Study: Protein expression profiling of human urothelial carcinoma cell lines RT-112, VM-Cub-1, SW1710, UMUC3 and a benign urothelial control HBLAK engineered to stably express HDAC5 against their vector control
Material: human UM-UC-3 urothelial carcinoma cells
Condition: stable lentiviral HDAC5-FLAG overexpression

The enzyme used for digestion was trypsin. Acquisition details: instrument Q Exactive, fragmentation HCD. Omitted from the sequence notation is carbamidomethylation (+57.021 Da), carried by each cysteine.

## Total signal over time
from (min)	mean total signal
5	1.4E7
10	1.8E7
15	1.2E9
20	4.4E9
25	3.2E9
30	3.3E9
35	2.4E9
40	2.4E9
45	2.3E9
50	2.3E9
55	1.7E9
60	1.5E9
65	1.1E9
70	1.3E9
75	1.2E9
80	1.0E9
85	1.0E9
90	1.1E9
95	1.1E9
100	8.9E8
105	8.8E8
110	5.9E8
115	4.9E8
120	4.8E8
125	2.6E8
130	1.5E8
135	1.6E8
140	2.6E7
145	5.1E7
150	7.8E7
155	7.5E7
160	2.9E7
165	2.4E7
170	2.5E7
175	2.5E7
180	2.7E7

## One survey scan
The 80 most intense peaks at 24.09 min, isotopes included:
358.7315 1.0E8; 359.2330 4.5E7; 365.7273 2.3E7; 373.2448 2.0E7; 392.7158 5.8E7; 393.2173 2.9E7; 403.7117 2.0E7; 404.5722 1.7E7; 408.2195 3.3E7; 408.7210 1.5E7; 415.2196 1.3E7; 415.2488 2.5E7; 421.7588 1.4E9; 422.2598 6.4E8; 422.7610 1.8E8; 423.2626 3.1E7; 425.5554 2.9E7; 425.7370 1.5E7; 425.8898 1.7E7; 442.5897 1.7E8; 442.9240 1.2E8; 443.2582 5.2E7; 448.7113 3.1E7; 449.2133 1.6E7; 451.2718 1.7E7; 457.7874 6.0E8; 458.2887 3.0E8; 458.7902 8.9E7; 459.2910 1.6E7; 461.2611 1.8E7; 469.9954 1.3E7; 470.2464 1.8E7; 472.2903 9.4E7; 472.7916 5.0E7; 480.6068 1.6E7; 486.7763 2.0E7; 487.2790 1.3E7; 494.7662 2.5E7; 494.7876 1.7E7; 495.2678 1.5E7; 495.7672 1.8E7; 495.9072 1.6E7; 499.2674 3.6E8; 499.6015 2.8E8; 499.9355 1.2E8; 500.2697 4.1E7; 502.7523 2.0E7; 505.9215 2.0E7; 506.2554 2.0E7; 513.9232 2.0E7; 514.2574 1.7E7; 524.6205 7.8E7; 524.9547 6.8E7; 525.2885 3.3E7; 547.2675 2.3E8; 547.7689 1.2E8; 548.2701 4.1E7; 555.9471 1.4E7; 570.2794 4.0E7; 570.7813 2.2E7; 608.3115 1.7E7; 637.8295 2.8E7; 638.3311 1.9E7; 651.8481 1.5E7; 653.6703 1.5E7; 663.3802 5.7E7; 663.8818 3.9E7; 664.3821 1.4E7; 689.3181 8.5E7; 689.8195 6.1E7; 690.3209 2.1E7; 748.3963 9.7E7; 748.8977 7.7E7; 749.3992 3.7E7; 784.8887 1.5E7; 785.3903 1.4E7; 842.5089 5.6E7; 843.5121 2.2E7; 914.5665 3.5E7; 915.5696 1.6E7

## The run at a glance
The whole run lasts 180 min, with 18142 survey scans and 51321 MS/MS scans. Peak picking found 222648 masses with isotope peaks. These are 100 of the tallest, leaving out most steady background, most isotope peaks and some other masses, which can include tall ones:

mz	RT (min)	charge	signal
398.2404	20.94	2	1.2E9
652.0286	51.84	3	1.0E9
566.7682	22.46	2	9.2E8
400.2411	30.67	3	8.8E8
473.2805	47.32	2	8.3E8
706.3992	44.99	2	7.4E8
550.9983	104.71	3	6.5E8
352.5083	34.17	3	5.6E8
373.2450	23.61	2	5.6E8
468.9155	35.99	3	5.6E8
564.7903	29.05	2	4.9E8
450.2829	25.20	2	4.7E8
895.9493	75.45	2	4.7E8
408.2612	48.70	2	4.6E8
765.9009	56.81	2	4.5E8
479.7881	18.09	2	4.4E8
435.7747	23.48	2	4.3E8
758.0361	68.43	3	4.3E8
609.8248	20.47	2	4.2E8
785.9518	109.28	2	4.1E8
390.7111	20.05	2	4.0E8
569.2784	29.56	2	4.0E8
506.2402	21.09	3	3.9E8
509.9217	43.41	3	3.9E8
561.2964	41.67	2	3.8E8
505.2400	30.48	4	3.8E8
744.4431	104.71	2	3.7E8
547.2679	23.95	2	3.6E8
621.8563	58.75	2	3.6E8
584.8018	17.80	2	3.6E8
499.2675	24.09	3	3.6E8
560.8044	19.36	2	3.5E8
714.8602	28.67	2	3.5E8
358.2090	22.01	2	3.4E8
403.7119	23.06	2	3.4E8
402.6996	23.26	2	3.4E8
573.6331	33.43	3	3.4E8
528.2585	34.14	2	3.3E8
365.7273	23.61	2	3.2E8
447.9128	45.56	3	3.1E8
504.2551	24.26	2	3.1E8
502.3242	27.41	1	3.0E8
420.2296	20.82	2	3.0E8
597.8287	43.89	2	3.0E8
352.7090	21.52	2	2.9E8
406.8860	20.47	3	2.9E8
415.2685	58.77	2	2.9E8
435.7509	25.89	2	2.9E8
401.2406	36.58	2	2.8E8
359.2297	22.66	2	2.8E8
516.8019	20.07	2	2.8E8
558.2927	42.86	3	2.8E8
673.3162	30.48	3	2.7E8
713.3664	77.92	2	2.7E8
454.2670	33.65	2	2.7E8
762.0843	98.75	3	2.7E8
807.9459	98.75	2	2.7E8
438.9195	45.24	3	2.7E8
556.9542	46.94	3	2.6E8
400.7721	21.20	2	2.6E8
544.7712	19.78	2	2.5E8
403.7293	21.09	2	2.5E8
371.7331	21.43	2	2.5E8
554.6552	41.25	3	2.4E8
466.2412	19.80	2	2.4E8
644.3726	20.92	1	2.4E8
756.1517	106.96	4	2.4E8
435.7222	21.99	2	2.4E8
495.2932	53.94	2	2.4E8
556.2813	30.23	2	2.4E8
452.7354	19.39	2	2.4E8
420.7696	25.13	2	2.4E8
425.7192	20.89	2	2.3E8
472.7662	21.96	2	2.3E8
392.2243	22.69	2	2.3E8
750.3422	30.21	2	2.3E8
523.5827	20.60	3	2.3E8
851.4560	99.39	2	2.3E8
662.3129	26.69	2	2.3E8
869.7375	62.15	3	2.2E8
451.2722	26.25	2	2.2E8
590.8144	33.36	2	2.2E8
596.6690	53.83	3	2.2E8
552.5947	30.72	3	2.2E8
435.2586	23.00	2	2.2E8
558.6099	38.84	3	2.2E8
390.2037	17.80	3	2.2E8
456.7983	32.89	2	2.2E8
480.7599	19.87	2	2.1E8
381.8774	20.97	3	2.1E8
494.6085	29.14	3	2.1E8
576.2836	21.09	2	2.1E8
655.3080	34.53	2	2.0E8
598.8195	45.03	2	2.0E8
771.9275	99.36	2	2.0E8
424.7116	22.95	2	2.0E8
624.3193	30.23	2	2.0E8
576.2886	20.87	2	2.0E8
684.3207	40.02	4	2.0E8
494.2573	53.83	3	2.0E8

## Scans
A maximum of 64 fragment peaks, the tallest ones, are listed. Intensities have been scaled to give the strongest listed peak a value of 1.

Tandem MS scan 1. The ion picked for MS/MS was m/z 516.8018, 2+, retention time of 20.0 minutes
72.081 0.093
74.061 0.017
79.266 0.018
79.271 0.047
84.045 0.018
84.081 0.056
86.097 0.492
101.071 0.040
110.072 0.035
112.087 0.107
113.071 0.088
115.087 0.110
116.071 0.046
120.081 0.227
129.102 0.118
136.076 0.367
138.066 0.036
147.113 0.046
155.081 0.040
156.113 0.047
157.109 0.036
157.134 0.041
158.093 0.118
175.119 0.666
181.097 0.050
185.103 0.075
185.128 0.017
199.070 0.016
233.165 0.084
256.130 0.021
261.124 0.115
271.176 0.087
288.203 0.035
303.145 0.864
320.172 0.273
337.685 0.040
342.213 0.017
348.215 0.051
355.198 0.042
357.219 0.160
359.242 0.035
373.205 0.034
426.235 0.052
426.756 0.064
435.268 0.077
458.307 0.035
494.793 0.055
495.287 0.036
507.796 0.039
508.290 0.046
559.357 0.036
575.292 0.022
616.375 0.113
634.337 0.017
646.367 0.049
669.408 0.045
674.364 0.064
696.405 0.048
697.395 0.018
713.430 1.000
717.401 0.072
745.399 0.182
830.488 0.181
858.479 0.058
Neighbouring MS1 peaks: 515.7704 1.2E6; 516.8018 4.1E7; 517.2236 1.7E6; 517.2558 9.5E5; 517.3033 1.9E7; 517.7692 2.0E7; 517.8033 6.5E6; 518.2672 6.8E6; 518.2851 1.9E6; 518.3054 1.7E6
Possible identities:
#1 YRPGTVALR	99%
Ions assigned:
y7 713.430
b2-NH3 303.145
y1 175.119
L/I immonium 86.097
Y immonium 136.076
b2 320.172
b7 745.399
a8 830.488
y7^2+ 357.219
y1-NH3 158.093
y6 616.375
R-NH3 immonium 112.087
V immonium 72.081
y2-NH3 271.176
y8^2+ 435.268
a7 717.401
y8-NH3^2+ 426.756
b6 674.364
b8 858.479
PGTVA internal 426.235
y7-H2O^2+ 348.215
a6 646.367
y7-NH3 696.405
prec-NH3^2+ 508.290
PGTV internal 355.198
AL-CO internal 157.134
PG internal 155.081
b6^2+ 337.685
prec-H2O^2+ 507.796
y1-H2O 157.109
y5 559.357
y4 458.307
y3 359.242
y2 288.203
b7^2+ 373.205
b5 575.292
PGT internal 256.130
T immonium 74.061
AL internal 185.128
y3-NH3 342.213

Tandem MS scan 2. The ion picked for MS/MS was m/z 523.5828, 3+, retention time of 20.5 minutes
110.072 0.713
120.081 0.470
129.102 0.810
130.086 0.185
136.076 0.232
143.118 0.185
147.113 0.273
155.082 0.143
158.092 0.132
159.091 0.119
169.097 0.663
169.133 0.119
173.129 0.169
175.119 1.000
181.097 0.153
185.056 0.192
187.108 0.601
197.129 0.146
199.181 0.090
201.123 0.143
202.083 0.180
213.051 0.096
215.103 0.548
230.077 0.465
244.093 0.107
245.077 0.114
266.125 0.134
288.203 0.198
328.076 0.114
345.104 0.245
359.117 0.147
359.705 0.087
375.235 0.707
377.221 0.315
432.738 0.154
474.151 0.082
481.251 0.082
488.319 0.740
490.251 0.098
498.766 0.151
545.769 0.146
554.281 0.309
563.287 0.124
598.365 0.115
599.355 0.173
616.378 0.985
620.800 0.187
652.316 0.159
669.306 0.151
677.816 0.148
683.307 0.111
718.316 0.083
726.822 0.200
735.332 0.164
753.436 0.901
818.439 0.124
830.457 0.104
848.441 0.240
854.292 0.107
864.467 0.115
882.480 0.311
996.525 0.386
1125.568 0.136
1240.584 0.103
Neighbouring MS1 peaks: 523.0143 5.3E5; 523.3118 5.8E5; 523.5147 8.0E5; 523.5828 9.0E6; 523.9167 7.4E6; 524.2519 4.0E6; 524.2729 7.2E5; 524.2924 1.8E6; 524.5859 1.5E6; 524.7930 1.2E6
Possible identities:
#1 VDNDENEHQLSLR	99%
Ions assigned:
y1 175.119
y5 616.378
y6 753.436
y4 488.319
H immonium 110.072
y3 375.235
a2 187.108
b2 215.103
DN internal 230.077
y8 996.525
y6^2+ 377.221
y7 882.480
y9-H2O^2+ 554.281
DND internal 345.104
y12-NH3^2+ 726.822
y2 288.203
y10^2+ 620.800
DN-CO internal 202.083
y5-NH3 599.355
LS-CO internal 173.129
y12^2+ 735.332
y7-H2O^2+ 432.738
y8^2+ 498.766
y11-NH3^2+ 669.306
y11^2+ 677.816
NDE internal 359.117
LS internal 201.123
y9 1125.568
HQ internal 266.125
y1-NH3 158.092
y9^2+ 563.287
y7-H2O 864.467
y5-H2O 598.365
DE internal 245.077
EN internal 244.093
y10 1240.584
y8-NH3^2+ 490.251
DNDE internal 474.151

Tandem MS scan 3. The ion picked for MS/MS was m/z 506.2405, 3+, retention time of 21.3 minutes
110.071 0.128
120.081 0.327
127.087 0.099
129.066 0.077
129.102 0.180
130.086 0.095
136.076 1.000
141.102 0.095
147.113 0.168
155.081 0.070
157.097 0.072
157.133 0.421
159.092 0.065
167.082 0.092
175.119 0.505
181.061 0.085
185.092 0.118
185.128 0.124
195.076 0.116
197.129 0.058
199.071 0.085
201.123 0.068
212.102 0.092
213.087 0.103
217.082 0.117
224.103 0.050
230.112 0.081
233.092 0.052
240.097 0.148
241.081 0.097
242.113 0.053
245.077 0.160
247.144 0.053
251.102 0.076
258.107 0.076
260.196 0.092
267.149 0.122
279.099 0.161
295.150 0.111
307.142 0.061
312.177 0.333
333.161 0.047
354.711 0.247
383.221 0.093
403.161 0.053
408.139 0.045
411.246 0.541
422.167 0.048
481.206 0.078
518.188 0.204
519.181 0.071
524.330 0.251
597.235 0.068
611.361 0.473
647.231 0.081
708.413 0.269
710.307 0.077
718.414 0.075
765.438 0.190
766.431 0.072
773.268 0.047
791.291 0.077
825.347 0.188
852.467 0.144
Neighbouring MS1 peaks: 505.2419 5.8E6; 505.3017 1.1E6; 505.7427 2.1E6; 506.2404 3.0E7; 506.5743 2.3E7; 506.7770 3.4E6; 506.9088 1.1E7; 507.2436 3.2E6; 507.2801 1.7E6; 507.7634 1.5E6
Possible identities:
#1 QEYDESGPSIVHR	99%
Ions assigned:
Y immonium 136.076
y3 411.246
y1 175.119
y5 611.361
y2 312.177
y6 708.413
y4 524.330
y6^2+ 354.711
b4-H2O 518.188
y7 765.438
YD internal 279.099
DE internal 245.077
b2-H2O 240.097
y8 852.467
H immonium 110.071
PS internal 185.092
ES internal 217.082
y2-NH3 295.150
GP-CO internal 127.087
b2-NH3 241.081
y7^2+ 383.221
PS-H2O internal 167.082
ES-H2O internal 199.071
b5-H2O 647.231
a2 230.112
b2 258.107
YD-CO internal 251.102
PS-CO internal 157.097
GP internal 155.081
SI internal 201.123
b3-H2O 403.161
SGP internal 242.113
SGP-H2O internal 224.103
EYD internal 408.139

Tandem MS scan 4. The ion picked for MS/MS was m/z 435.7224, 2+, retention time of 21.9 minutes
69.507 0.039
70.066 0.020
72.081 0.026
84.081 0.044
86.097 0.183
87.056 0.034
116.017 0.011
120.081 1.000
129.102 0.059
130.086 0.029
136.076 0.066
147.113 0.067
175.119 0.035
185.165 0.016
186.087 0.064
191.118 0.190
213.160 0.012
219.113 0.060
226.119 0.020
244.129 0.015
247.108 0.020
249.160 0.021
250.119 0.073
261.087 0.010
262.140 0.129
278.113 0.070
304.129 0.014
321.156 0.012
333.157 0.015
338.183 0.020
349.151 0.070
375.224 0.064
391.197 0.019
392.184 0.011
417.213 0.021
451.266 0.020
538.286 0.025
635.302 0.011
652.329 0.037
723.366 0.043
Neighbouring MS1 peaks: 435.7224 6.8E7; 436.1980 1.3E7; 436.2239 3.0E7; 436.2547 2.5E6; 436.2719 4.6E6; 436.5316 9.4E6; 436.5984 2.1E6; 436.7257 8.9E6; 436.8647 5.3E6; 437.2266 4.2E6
Possible identities:
#1 FANYIDK	99%
Ions assigned:
F immonium 120.081
a2 191.118
L/I immonium 86.097
y2 262.140
NY-CO internal 250.119
ANY internal 349.151
NY internal 278.113
y1 147.113
Y immonium 136.076
AN internal 186.087
y3 375.224
b2 219.113
y1-H2O 129.102
K-NH3 immonium 84.081
y6 723.366
y5 652.329
N immonium 87.056
y1-NH3 130.086
y4 538.286
NYI internal 391.197
y2-H2O 244.129
b3 333.157
y5-NH3 635.302
YID internal 392.184

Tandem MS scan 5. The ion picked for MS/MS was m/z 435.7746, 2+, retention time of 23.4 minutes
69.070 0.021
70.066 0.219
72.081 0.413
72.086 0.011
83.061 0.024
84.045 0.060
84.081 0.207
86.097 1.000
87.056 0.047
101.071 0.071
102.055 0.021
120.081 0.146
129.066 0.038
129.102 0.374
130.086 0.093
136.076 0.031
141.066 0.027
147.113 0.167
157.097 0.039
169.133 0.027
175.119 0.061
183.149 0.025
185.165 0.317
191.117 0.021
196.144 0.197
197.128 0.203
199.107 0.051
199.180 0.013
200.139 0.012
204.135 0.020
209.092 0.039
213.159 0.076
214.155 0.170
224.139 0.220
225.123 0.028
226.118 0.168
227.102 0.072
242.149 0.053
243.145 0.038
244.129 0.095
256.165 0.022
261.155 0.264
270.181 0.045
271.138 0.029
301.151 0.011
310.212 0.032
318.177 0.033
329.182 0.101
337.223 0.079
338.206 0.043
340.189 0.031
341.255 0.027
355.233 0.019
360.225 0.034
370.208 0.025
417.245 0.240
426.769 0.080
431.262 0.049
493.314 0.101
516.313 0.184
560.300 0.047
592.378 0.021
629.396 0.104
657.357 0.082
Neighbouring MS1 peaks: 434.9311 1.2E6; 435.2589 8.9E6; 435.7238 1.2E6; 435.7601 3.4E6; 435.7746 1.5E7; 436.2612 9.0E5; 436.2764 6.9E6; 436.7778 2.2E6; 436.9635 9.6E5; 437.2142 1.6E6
Possible identities:
#1 QLIVGVNK	80%
#2 QILVGVNK	15%
The sequence fits with Ile and with Leu.
Ions assigned for the first candidate:
L/I immonium 86.097
V immonium 72.081
y1-H2O 129.102
y2 261.155
y4 417.245
b2-H2O 224.139
K-NH3 immonium 84.081
y5 516.313
a2 214.155
y1 147.113
y6 629.396
b5-H2O 493.314
y2-NH3 244.129
y1-NH3 130.086
prec-H2O^2+ 426.769
b3-H2O 337.223
a1 101.071
Q-NH3 immonium 84.045
b2 242.149
N immonium 87.056
IVG internal 270.181
b3-NH3 338.206
VG internal 157.097
y2-H2O 243.145
y3 360.225
GVN internal 271.138
b2-NH3 225.123
VGVN internal 370.208
VGV internal 256.165
b6-H2O 592.378
b3 355.233
Further peaks fit a co-eluting peptide: VIPELNGK (2+), giving y2 204.135, b2 213.159, b3 310.212, y3 318.177, y4 431.262, y5 560.300, y6 657.357

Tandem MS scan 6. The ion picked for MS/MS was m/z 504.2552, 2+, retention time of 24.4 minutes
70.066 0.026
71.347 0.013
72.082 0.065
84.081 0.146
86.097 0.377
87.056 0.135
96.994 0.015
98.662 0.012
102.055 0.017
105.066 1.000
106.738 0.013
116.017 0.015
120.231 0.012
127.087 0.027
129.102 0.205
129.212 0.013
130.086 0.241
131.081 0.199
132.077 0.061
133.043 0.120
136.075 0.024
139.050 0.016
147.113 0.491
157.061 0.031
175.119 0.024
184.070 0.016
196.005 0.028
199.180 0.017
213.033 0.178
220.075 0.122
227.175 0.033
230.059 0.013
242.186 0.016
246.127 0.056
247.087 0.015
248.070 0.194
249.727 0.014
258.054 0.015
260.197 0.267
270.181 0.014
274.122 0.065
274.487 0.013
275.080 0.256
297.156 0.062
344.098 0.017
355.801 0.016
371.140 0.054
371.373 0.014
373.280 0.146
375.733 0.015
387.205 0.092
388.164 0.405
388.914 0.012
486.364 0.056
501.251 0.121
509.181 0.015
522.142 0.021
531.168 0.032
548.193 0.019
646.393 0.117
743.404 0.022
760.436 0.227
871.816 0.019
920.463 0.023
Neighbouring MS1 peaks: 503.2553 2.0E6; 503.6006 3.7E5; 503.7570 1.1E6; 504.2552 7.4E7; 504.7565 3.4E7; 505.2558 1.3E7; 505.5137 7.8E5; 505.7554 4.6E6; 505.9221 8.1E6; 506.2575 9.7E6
Possible identities:
#1 SCNCLLLK	99%
Ions assigned:
y1 147.113
NCL internal 388.164
L/I immonium 86.097
y2 260.197
y1-NH3 130.086
y6 760.436
y1-H2O 129.102
b2 248.070
K-NH3 immonium 84.081
y3 373.280
N immonium 87.056
a2 220.075
NCLL internal 501.251
C(cam) immonium 133.043
y5 646.393
CLL internal 387.205
y4 486.364
y7 920.463
y6-NH3 743.404
b4 522.142
CNCL internal 548.193
b3-H2O 344.098
y2-H2O 242.186
b2-H2O 230.059

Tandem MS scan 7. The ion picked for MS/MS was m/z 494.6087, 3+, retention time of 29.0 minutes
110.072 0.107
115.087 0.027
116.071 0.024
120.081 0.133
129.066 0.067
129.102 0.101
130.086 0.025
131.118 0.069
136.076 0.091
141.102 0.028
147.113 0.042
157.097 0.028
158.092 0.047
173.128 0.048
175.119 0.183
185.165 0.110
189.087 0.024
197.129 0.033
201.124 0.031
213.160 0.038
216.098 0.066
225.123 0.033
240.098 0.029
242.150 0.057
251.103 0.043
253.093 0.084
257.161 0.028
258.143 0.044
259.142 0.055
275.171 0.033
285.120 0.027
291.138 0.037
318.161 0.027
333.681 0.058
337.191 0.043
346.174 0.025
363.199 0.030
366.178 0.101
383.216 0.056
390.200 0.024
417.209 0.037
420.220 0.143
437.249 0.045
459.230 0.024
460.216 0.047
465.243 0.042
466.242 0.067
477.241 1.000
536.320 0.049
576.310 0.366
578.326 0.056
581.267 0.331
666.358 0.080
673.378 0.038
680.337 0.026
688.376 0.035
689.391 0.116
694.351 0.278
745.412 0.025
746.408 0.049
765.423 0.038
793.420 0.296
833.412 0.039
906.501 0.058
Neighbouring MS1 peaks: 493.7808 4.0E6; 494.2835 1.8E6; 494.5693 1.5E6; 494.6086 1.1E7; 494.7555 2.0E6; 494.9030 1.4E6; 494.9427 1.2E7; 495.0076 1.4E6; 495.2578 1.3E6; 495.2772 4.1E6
Possible identities:
#1 SQIHDIVLVGGSTR	99%
Ions assigned:
y5 477.241
y6 576.310
b5 581.267
b7 793.420
b6 694.351
y1 175.119
y4 420.220
y7 689.391
IV-CO internal 185.165
H immonium 110.072
VG-CO internal 129.102
IHD internal 366.178
HD internal 253.093
a6 666.358
b4 466.242
b2 216.098
b8 906.501
QI internal 242.150
y2-NH3 259.142
y1-NH3 158.092
y5-NH3 460.216
HDIV internal 465.243
IV internal 213.160
a7 765.423
b5^2+ 291.138
y3 363.199
VG internal 157.097
y3-NH3 346.174
ST internal 189.087
y5-H2O 459.230

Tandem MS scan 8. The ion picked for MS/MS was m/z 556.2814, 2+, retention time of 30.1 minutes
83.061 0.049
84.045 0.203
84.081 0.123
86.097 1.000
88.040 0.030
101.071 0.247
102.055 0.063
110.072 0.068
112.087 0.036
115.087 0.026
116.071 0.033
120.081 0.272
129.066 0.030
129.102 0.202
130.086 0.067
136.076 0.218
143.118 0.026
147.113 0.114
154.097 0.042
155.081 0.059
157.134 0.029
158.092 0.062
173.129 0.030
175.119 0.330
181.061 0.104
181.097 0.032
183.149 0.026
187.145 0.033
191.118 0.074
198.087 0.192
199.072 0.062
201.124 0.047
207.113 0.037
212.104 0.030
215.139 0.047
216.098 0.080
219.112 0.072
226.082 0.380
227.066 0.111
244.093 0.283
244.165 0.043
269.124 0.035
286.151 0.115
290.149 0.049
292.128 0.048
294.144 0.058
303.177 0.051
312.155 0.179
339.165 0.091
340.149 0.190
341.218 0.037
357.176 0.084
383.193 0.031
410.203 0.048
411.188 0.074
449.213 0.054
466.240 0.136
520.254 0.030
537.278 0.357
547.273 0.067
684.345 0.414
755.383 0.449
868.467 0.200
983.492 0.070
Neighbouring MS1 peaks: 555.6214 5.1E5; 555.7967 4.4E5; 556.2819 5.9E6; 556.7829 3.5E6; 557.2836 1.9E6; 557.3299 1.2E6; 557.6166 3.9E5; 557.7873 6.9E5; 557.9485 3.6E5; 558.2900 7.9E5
Possible identities:
#1 QDIAFAYQR	99%
Ions assigned:
L/I immonium 86.097
y6 755.383
y5 684.345
b2-H2O 226.082
y4 537.278
y1 175.119
b2 244.093
F immonium 120.081
a1 101.071
Y immonium 136.076
Q-NH3 immonium 84.045
y7 868.467
b3-NH3 340.149
y3 466.240
y2-NH3 286.151
b2-NH3 227.066
b3-H2O 339.165
b3 357.176
a2 216.098
b4-NH3 411.188
AF-CO internal 191.118
AF internal 219.112
y8 983.492
prec-H2O^2+ 547.273
y1-NH3 158.092
y3-NH3 449.213
y2 303.177
AFA internal 290.149
YQ internal 292.128
b4-H2O 410.203
R-NH3 immonium 112.087
y4-NH3 520.254
D immonium 88.040

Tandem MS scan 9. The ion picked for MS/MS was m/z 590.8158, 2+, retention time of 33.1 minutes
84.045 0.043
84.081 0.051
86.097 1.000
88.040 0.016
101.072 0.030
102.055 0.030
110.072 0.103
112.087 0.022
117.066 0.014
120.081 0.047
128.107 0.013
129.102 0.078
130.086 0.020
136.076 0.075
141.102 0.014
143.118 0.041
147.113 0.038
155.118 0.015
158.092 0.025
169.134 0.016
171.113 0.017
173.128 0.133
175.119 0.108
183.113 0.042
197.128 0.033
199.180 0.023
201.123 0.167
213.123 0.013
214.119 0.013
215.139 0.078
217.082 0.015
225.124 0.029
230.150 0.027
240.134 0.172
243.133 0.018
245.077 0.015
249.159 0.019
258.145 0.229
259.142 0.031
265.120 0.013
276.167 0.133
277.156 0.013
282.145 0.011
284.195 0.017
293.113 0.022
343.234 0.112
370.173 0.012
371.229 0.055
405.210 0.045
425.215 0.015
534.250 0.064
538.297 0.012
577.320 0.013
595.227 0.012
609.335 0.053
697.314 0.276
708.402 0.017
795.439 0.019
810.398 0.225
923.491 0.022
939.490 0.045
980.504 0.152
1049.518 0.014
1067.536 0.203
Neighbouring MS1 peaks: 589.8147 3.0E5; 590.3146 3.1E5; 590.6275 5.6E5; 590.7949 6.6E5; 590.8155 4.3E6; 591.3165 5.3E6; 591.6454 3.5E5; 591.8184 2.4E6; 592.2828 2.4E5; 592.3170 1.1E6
Possible identities:
#1 ISGLIYEETR	99%
Ions assigned:
L/I immonium 86.097
y5 697.314
b3 258.145
y6 810.398
y9 1067.536
b3-H2O 240.134
b2 201.123
y8 980.504
a2 173.128
y2 276.167
a4 343.234
y1 175.119
Y immonium 136.076
y4 534.250
b4 371.229
y3 405.210
E-H2O immonium 84.045
b2-H2O 183.113
GL-CO internal 143.118
y2-NH3 259.142
E immonium 102.055
a3 230.150
y1-NH3 158.092
y7 923.491
R-NH3 immonium 112.087
YE internal 293.113
IY-CO internal 249.159
GLI internal 284.195
GL internal 171.113
y9-H2O 1049.518
YE-CO internal 265.120
IY internal 277.156
Further peaks fit a co-eluting peptide: ELGSSVALYSR (2+), giving b2 243.133, y3 425.215, y4 538.297, y5 609.335, y6 708.402, y7 795.439, y9 939.490

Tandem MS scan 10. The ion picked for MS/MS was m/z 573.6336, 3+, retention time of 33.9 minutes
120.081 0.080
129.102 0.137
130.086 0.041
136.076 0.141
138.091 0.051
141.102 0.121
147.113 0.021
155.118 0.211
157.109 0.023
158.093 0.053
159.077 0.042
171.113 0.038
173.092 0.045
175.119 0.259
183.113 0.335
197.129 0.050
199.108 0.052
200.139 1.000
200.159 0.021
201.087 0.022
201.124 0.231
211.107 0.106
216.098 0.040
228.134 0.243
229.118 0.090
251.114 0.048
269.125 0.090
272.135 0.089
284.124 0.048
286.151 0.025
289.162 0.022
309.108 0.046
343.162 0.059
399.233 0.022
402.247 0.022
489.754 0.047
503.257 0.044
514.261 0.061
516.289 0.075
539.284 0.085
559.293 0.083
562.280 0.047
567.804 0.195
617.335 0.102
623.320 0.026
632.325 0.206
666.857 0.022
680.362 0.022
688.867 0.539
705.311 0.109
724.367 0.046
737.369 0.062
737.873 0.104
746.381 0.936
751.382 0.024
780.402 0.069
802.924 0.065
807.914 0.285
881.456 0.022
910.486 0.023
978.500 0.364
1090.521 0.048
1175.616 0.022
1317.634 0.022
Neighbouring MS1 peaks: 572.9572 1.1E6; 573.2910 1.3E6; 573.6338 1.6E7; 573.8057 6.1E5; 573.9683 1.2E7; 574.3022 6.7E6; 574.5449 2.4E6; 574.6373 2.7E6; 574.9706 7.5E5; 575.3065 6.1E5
Possible identities:
#1 NLDIERPTYTNLNR	99%
Ions assigned:
a2 200.139
y12^2+ 746.381
y11^2+ 688.867
y8 978.500
y1 175.119
b2 228.134
LD-CO internal 201.124
y10^2+ 632.325
y9^2+ 567.804
Y immonium 136.076
b2-NH3 211.107
y12-NH3^2+ 737.873
y5 617.335
LD internal 229.118
y2-NH3 272.135
y9-NH3^2+ 559.293
y4 516.289
y6 780.402
y13^2+ 802.924
y12-H2O^2+ 737.369
DIER internal 514.261
b3 343.162
y1-NH3 158.093
PT internal 199.108
y8^2+ 489.754
b6-NH3 724.367
TN internal 216.098
PT-CO internal 171.113
y10-H2O^2+ 623.320
ER internal 286.151
y1-H2O 157.109
y3 402.247
y7 881.456
IER internal 399.233
y2 289.162
b11 1317.634

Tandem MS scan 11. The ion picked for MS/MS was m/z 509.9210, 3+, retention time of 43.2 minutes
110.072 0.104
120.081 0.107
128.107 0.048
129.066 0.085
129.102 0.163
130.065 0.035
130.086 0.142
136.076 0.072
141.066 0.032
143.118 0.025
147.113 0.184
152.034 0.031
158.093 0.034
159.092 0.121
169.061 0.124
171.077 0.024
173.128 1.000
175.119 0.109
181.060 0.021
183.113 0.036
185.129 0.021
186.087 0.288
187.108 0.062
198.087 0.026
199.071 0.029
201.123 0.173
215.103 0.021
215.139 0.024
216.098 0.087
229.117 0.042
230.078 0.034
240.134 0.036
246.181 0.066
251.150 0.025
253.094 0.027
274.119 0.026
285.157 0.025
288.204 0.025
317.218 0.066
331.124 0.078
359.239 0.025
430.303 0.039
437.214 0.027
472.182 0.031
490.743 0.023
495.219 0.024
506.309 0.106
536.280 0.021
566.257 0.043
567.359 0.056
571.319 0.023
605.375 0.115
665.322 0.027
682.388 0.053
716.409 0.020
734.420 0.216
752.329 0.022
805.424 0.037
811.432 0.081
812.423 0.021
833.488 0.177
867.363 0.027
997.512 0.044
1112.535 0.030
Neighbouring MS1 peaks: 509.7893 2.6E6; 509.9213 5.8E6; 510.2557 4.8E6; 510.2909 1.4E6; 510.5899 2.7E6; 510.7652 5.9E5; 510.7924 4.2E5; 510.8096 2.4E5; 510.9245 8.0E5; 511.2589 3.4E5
Possible identities:
#1 SLTNDWEDHLAVK	99%
Ions assigned:
a2 173.128
y1 147.113
b2 201.123
y1-H2O 129.102
y1-NH3 130.086
W immonium 159.092
H immonium 110.072
TN internal 216.098
y7 811.432
TND internal 331.124
y3 317.218
y2 246.181
y5 567.359
y6 682.388
y8 997.512
y4 430.303
b2-H2O 183.113
ND internal 230.078
y9 1112.535
DH internal 253.094
DHLA internal 437.214
TN-H2O internal 198.087
HL internal 251.150
LT internal 215.139
EDHL internal 495.219
y8-NH3^2+ 490.743
LA internal 185.129
Further peaks fit a co-eluting peptide: GQVEVFALR (2+), giving y1 175.119, b2 186.087, b3 285.157, y2 288.204, y3 359.239, y4 506.309, y5 605.375, y6 734.420, y7 833.488

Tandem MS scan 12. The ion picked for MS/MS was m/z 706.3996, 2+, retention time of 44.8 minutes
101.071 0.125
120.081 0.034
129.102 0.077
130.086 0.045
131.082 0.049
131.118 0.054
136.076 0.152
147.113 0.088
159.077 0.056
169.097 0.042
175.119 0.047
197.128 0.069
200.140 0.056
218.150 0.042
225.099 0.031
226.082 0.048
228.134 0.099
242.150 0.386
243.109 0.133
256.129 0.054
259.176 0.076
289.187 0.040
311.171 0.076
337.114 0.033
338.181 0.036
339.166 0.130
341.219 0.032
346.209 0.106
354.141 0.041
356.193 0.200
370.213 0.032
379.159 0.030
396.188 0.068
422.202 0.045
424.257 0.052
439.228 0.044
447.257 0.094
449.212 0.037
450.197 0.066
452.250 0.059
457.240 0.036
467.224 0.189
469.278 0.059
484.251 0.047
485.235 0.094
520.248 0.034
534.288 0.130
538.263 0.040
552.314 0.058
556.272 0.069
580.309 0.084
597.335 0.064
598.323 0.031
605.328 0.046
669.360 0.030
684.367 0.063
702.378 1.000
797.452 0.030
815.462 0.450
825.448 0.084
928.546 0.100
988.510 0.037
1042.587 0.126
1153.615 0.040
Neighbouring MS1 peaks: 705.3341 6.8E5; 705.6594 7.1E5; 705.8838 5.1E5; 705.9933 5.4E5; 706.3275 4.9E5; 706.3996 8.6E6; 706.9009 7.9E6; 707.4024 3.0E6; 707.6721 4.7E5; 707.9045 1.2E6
Possible identities:
#1 GALQNIIPASTGAAK	99%
Ions assigned:
y8 702.378
y9 815.462
b3 242.150
LQN internal 356.193
b5-NH3 467.224
QN internal 243.109
y6 534.288
y11 1042.587
a2 101.071
y4 346.209
y10 928.546
NI internal 228.134
y5 447.257
PASTGA internal 485.235
y1 147.113
b6-NH3 580.309
y1-H2O 129.102
b6 597.335
y8-H2O 684.367
LQNI internal 469.278
y2-H2O 200.140
AS internal 159.077
PAS internal 256.129
AS-CO internal 131.082
b5 484.251
y7 605.328
y1-NH3 130.086
y2 218.150
PA internal 169.097
y12-NH3 1153.615
y3 289.187
b4 370.213
NII internal 341.219
y9-H2O 797.452

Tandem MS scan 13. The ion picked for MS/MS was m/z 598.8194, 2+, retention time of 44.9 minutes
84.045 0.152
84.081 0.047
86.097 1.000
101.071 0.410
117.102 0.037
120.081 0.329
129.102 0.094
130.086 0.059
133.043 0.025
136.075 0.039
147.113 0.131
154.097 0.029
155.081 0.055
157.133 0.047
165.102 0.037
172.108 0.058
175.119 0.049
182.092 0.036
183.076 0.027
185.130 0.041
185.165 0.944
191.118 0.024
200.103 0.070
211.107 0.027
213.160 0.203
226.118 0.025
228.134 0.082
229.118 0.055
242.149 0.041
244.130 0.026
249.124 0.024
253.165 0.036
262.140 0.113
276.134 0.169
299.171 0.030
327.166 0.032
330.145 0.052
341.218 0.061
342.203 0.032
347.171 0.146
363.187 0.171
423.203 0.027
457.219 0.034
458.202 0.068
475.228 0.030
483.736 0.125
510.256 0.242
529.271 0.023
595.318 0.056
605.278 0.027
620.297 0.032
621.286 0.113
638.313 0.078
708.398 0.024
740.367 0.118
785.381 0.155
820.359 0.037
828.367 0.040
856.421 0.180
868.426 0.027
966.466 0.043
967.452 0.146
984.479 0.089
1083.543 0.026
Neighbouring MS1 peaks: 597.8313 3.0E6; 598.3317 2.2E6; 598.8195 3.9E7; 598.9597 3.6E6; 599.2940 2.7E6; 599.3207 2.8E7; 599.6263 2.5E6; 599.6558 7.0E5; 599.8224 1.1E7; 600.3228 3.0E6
Possible identities:
#1 LVQAFQFTDK	99%
Ions assigned:
L/I immonium 86.097
a2 185.165
Q immonium 101.071
F immonium 120.081
y4 510.256
b2 213.160
y7 856.421
y3 363.187
FQ internal 276.134
y6 785.381
Q-NH3 immonium 84.045
QAF internal 347.171
y8-NH3 967.452
y1 147.113
y8-H2O^2+ 483.736
y2 262.140
y5-NH3 621.286
y1-H2O 129.102
y8 984.479
VQ internal 228.134
y5 638.313
QA internal 200.103
b3 341.218
y1-NH3 130.086
QA-CO internal 172.108
K-NH3 immonium 84.081
y8-H2O 966.466
y5-H2O 620.297
QAFQ internal 475.228
VQA internal 299.171
FQF internal 423.203
y2-H2O 244.130
y9 1083.543
FT internal 249.124

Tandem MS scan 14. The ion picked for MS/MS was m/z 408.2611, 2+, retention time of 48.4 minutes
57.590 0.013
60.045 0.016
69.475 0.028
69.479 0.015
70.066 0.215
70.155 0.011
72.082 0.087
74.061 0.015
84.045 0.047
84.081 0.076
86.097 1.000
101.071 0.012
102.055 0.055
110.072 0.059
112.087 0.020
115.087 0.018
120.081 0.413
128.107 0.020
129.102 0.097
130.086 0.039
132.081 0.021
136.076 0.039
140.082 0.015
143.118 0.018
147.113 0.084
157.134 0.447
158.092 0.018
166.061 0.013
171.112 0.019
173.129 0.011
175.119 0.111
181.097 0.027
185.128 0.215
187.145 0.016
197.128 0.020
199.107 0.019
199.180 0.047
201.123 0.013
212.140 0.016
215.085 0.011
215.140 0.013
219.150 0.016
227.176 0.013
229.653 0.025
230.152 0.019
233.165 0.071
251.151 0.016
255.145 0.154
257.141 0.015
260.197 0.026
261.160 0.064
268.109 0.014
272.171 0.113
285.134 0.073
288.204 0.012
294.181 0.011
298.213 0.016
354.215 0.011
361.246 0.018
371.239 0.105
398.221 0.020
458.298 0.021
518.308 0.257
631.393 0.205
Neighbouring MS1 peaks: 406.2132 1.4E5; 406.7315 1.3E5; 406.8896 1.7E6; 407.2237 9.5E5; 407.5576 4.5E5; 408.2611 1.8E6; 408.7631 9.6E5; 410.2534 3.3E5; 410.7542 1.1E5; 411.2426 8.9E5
Possible identities:
#1 ALLFVPR	95%
Ions assigned:
L/I immonium 86.097
a2 157.134
F immonium 120.081
y4 518.308
P immonium 70.066
b2 185.128
y5 631.393
y2-NH3 255.145
y2 272.171
y1 175.119
y3 371.239
V immonium 72.082
LF-CO internal 233.165
LF internal 261.160
LL-CO internal 199.180
VP internal 197.128
R-NH3 immonium 112.087
y1-NH3 158.092
b3 298.213
LL internal 227.176
y3-NH3 354.215

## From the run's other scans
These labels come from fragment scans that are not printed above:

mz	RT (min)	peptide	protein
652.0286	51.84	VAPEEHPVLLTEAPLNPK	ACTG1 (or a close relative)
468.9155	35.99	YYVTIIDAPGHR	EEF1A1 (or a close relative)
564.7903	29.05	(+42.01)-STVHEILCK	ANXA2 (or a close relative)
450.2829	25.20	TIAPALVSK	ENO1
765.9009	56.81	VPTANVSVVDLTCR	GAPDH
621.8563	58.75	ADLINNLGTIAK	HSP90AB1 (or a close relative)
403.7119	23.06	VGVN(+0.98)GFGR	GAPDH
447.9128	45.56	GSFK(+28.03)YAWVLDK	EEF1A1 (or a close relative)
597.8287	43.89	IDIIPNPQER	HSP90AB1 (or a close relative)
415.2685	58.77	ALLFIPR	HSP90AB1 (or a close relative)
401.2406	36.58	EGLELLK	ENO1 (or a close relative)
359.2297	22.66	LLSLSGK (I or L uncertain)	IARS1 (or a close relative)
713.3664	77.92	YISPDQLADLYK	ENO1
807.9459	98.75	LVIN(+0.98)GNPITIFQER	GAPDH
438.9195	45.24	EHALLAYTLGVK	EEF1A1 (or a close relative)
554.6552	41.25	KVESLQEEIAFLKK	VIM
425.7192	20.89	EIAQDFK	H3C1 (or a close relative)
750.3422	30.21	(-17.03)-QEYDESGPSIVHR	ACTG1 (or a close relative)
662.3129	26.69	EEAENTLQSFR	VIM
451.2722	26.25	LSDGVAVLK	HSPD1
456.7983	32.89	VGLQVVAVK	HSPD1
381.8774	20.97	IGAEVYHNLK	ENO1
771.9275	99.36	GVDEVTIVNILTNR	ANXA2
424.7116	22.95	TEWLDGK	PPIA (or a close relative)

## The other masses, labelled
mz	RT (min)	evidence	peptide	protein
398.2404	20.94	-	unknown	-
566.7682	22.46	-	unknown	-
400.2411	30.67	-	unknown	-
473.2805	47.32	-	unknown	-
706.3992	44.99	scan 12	GALQNIIPASTGAAK	GAPDH
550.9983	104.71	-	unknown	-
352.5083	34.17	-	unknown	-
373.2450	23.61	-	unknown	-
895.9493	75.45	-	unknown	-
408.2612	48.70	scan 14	ALLFVPR	HSP90AA1 (or a close relative)
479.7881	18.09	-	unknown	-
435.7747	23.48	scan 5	QLIVGVNK (I or L uncertain)	EEF1A1 (or a close relative)
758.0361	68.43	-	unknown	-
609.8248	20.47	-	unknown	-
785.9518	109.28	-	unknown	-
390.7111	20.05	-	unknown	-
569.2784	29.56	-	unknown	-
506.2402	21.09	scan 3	QEYDESGPSIVHR	ACTG1 (or a close relative)
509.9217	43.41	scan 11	SLTNDWEDHLAVK	HSP90AB1 (or a close relative)
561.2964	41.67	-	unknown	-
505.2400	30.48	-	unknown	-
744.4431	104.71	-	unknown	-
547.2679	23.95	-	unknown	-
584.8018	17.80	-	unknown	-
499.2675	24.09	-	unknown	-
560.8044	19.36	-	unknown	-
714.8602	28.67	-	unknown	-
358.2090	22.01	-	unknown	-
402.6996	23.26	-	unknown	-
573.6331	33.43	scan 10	NLDIERPTYTNLNR	TUBA1B (or a close relative)
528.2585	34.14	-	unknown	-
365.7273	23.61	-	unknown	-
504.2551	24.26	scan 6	SCNCLLLK	ENO1
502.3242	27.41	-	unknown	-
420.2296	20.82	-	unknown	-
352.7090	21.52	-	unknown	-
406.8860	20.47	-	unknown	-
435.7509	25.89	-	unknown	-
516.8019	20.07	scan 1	YRPGTVALR	H3C1 (or a close relative)
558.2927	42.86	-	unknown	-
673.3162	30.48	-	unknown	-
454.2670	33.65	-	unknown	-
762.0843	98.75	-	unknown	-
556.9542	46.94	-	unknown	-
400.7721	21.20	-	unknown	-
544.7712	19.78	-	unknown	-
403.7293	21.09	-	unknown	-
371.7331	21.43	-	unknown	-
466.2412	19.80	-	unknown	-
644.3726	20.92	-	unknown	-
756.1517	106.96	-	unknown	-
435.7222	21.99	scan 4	FANYIDK	VIM
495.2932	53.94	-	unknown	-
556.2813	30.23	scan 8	QDIAFAYQR	ANXA2
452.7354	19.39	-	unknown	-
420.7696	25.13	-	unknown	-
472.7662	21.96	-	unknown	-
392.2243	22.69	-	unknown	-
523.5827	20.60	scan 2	VDNDENEHQLSLR	NPM1
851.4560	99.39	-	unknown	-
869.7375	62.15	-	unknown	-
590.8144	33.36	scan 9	ISGLIYEETR	H4C1
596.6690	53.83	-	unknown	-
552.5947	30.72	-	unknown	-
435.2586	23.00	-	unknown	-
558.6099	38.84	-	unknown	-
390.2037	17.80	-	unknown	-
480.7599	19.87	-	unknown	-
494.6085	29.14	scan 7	SQIHDIVLVGGSTR	HSPA8
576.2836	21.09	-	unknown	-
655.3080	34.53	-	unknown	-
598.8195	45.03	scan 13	LVQAFQFTDK	PRDX1
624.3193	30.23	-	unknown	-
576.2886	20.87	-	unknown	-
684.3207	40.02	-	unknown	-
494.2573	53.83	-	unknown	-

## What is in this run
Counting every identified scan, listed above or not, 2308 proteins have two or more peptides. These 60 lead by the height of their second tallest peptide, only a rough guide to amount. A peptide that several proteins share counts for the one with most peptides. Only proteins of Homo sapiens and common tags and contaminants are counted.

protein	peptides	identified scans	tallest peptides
Actin, cytoplasmic 2 (ACTG1, P63261)	30	81	1.0E9 8.5E8 3.9E8
Elongation factor 1-alpha 1 (EEF1A1, P68104) (or a close relative)	26	73	1.1E9 8.5E8 6.2E8
Glyceraldehyde-3-phosphate dehydrogenase (GAPDH, P04406)	22	77	7.4E8 4.5E8 3.4E8
Heat shock protein HSP 90-beta (HSP90AB1, P08238)	50	126	3.9E8 3.6E8 3.0E8
Tubulin alpha-1B chain (TUBA1B, P68363) (or a close relative)	23	79	3.5E8 3.4E8 1.8E8
Histone H2A type 1-D (H2AC7, P20671) (or a close relative)	5	14	1.0E9 3.2E8 1.4E8
Alpha-enolase (ENO1, P06733)	29	78	4.7E8 3.1E8 2.8E8
Histone H3.1 (H3C1, P68431)	6	8	4.2E8 2.8E8 2.3E8
Vimentin (VIM, P08670)	44	136	2.4E8 2.4E8 2.3E8
Annexin A2 (ANXA2, P07355)	26	62	4.9E8 2.4E8 2.0E8
60 kDa heat shock protein, mitochondrial (HSPD1, P10809)	34	90	2.2E8 2.2E8 1.8E8
Histone H4 (H4C1, P62805)	8	20	2.2E8 2.2E8 2.4E7
Heat shock cognate 71 kDa protein (HSPA8, P11142)	36	77	2.9E8 2.1E8 2.1E8
Peptidyl-prolyl cis-trans isomerase A (PPIA, P62937)	14	37	2.0E8 1.8E8 1.7E8
Peroxiredoxin-1 (PRDX1, Q06830)	15	20	2.0E8 1.6E8 1.4E8
L-lactate dehydrogenase B chain (LDHB, P07195)	14	37	2.1E8 1.5E8 1.1E8
Stress-70 protein, mitochondrial (HSPA9, P38646)	31	70	1.6E8 1.4E8 1.4E8
Heterogeneous nuclear ribonucleoprotein A1 (HNRNPA1, P09651)	24	49	1.7E8 1.4E8 9.3E7
Profilin-1 (PFN1, P07737)	12	25	1.4E8 1.4E8 7.2E7
Tubulin beta chain (TUBB, P07437)	23	50	1.5E8 1.3E8 1.1E8
ADP/ATP translocase 2 (SLC25A5, P05141)	15	23	1.4E8 1.3E8 1.2E8
Heat shock protein HSP 90-alpha (HSP90AA1, P07900)	29	51	4.6E8 1.2E8 9.5E7
Isoleucine--tRNA ligase, cytoplasmic (IARS1, P41252)	23	23	2.8E8 1.2E8 8.6E6
Ubiquitin-ribosomal protein eS31 fusion protein (RPS27A, P62979)	8	14	1.6E8 1.2E8 4.5E7
Elongation factor 2 (EEF2, P13639)	41	63	1.8E8 1.1E8 9.0E7
ATP synthase F(1) complex subunit alpha, mitochondrial (ATP5F1A, P25705)	23	40	1.4E8 1.1E8 1.0E8
L-lactate dehydrogenase A chain (LDHA, P00338)	17	29	1.7E8 1.1E8 8.4E7
Histone H2B type 1-D (H2BC5, P58876) (or a close relative)	8	27	2.4E9 1.1E8 9.1E7
Pyruvate kinase PKM (PKM, P14618)	32	51	1.1E8 1.0E8 9.6E7
Fructose-bisphosphate aldolase A (ALDOA, P04075)	15	21	1.5E8 1.0E8 8.4E7
Cofilin-1 (CFL1, P23528)	11	18	1.1E8 1.0E8 5.4E7
Heterogeneous nuclear ribonucleoprotein K (HNRNPK, P61978)	15	45	1.0E8 9.5E7 8.8E7
ATP synthase F(1) complex subunit beta, mitochondrial (ATP5F1B, P06576)	17	56	9.5E7 9.4E7 9.3E7
Eukaryotic initiation factor 4A-I (EIF4A1, P60842)	17	29	9.8E7 9.3E7 8.9E7
Nucleolin (NCL, P19338)	19	33	1.1E8 9.0E7 7.7E7
GTP-binding nuclear protein Ran (RAN, P62826)	12	18	1.2E8 8.9E7 6.3E7
Small ribosomal subunit protein uS2 (RPSA, P08865)	11	18	1.6E8 8.9E7 5.3E7
Heterogeneous nuclear ribonucleoproteins A2/B1 (HNRNPA2B1, P22626)	19	32	1.4E8 8.4E7 8.4E7
Peptidyl-prolyl cis-trans isomerase B (PPIB, P23284)	12	29	8.4E7 7.8E7 5.3E7
Nucleoside diphosphate kinase B (NME2, P22392)	12	21	1.1E8 7.7E7 5.4E7
Heterogeneous nuclear ribonucleoprotein Q (SYNCRIP, O60506)	14	21	9.1E7 7.6E7 6.3E7
Endoplasmin (HSP90B1, P14625)	25	34	1.7E8 7.4E7 5.7E7
Heterogeneous nuclear ribonucleoprotein U (HNRNPU, Q00839)	25	39	1.0E8 7.3E7 5.8E7
Small ribosomal subunit protein uS3 (RPS3, P23396)	20	24	9.0E7 7.1E7 6.9E7
Proliferating cell nuclear antigen (PCNA, P12004)	12	18	8.2E7 7.1E7 3.6E7
Calnexin (CANX, P27824)	13	23	7.3E7 7.0E7 5.1E7
Heterogeneous nuclear ribonucleoprotein D0 (HNRNPD, Q14103)	12	19	9.3E7 6.9E7 3.2E7
Elongation factor 1-delta (EEF1D, P29692)	7	7	8.2E7 6.7E7 3.7E7
Elongation factor 1-gamma (EEF1G, P26641)	20	38	6.3E7 6.3E7 3.2E7
Prohibitin 1 (PHB1, P35232)	13	22	7.6E7 6.3E7 3.2E7
T-complex protein 1 subunit alpha (TCP1, P17987)	26	38	6.9E7 6.2E7 4.8E7
Aldehyde dehydrogenase 1A1 (ALDH1A1, P00352)	18	25	6.3E7 6.2E7 3.6E7
Heterogeneous nuclear ribonucleoprotein H (HNRNPH1, P31943)	13	21	7.7E7 6.2E7 4.4E7
Heterogeneous nuclear ribonucleoproteins C1/C2 (HNRNPC, P07910)	10	24	1.3E8 6.0E7 5.6E7
Small ribosomal subunit protein eS4, X isoform (RPS4X, P62701)	13	22	8.8E7 6.0E7 5.1E7
Malate dehydrogenase, mitochondrial (MDH2, P40926)	13	23	8.5E7 5.8E7 5.7E7
10 kDa heat shock protein, mitochondrial (HSPE1, P61604)	6	13	1.0E8 5.8E7 5.5E7
Alpha-actinin-1 (ACTN1, P12814)	32	46	9.6E7 5.7E7 5.0E7
T-complex protein 1 subunit delta (CCT4, P50991)	17	28	1.1E8 5.7E7 5.5E7
Small ribosomal subunit protein uS5 (RPS2, P15880)	10	16	7.0E7 5.7E7 5.6E7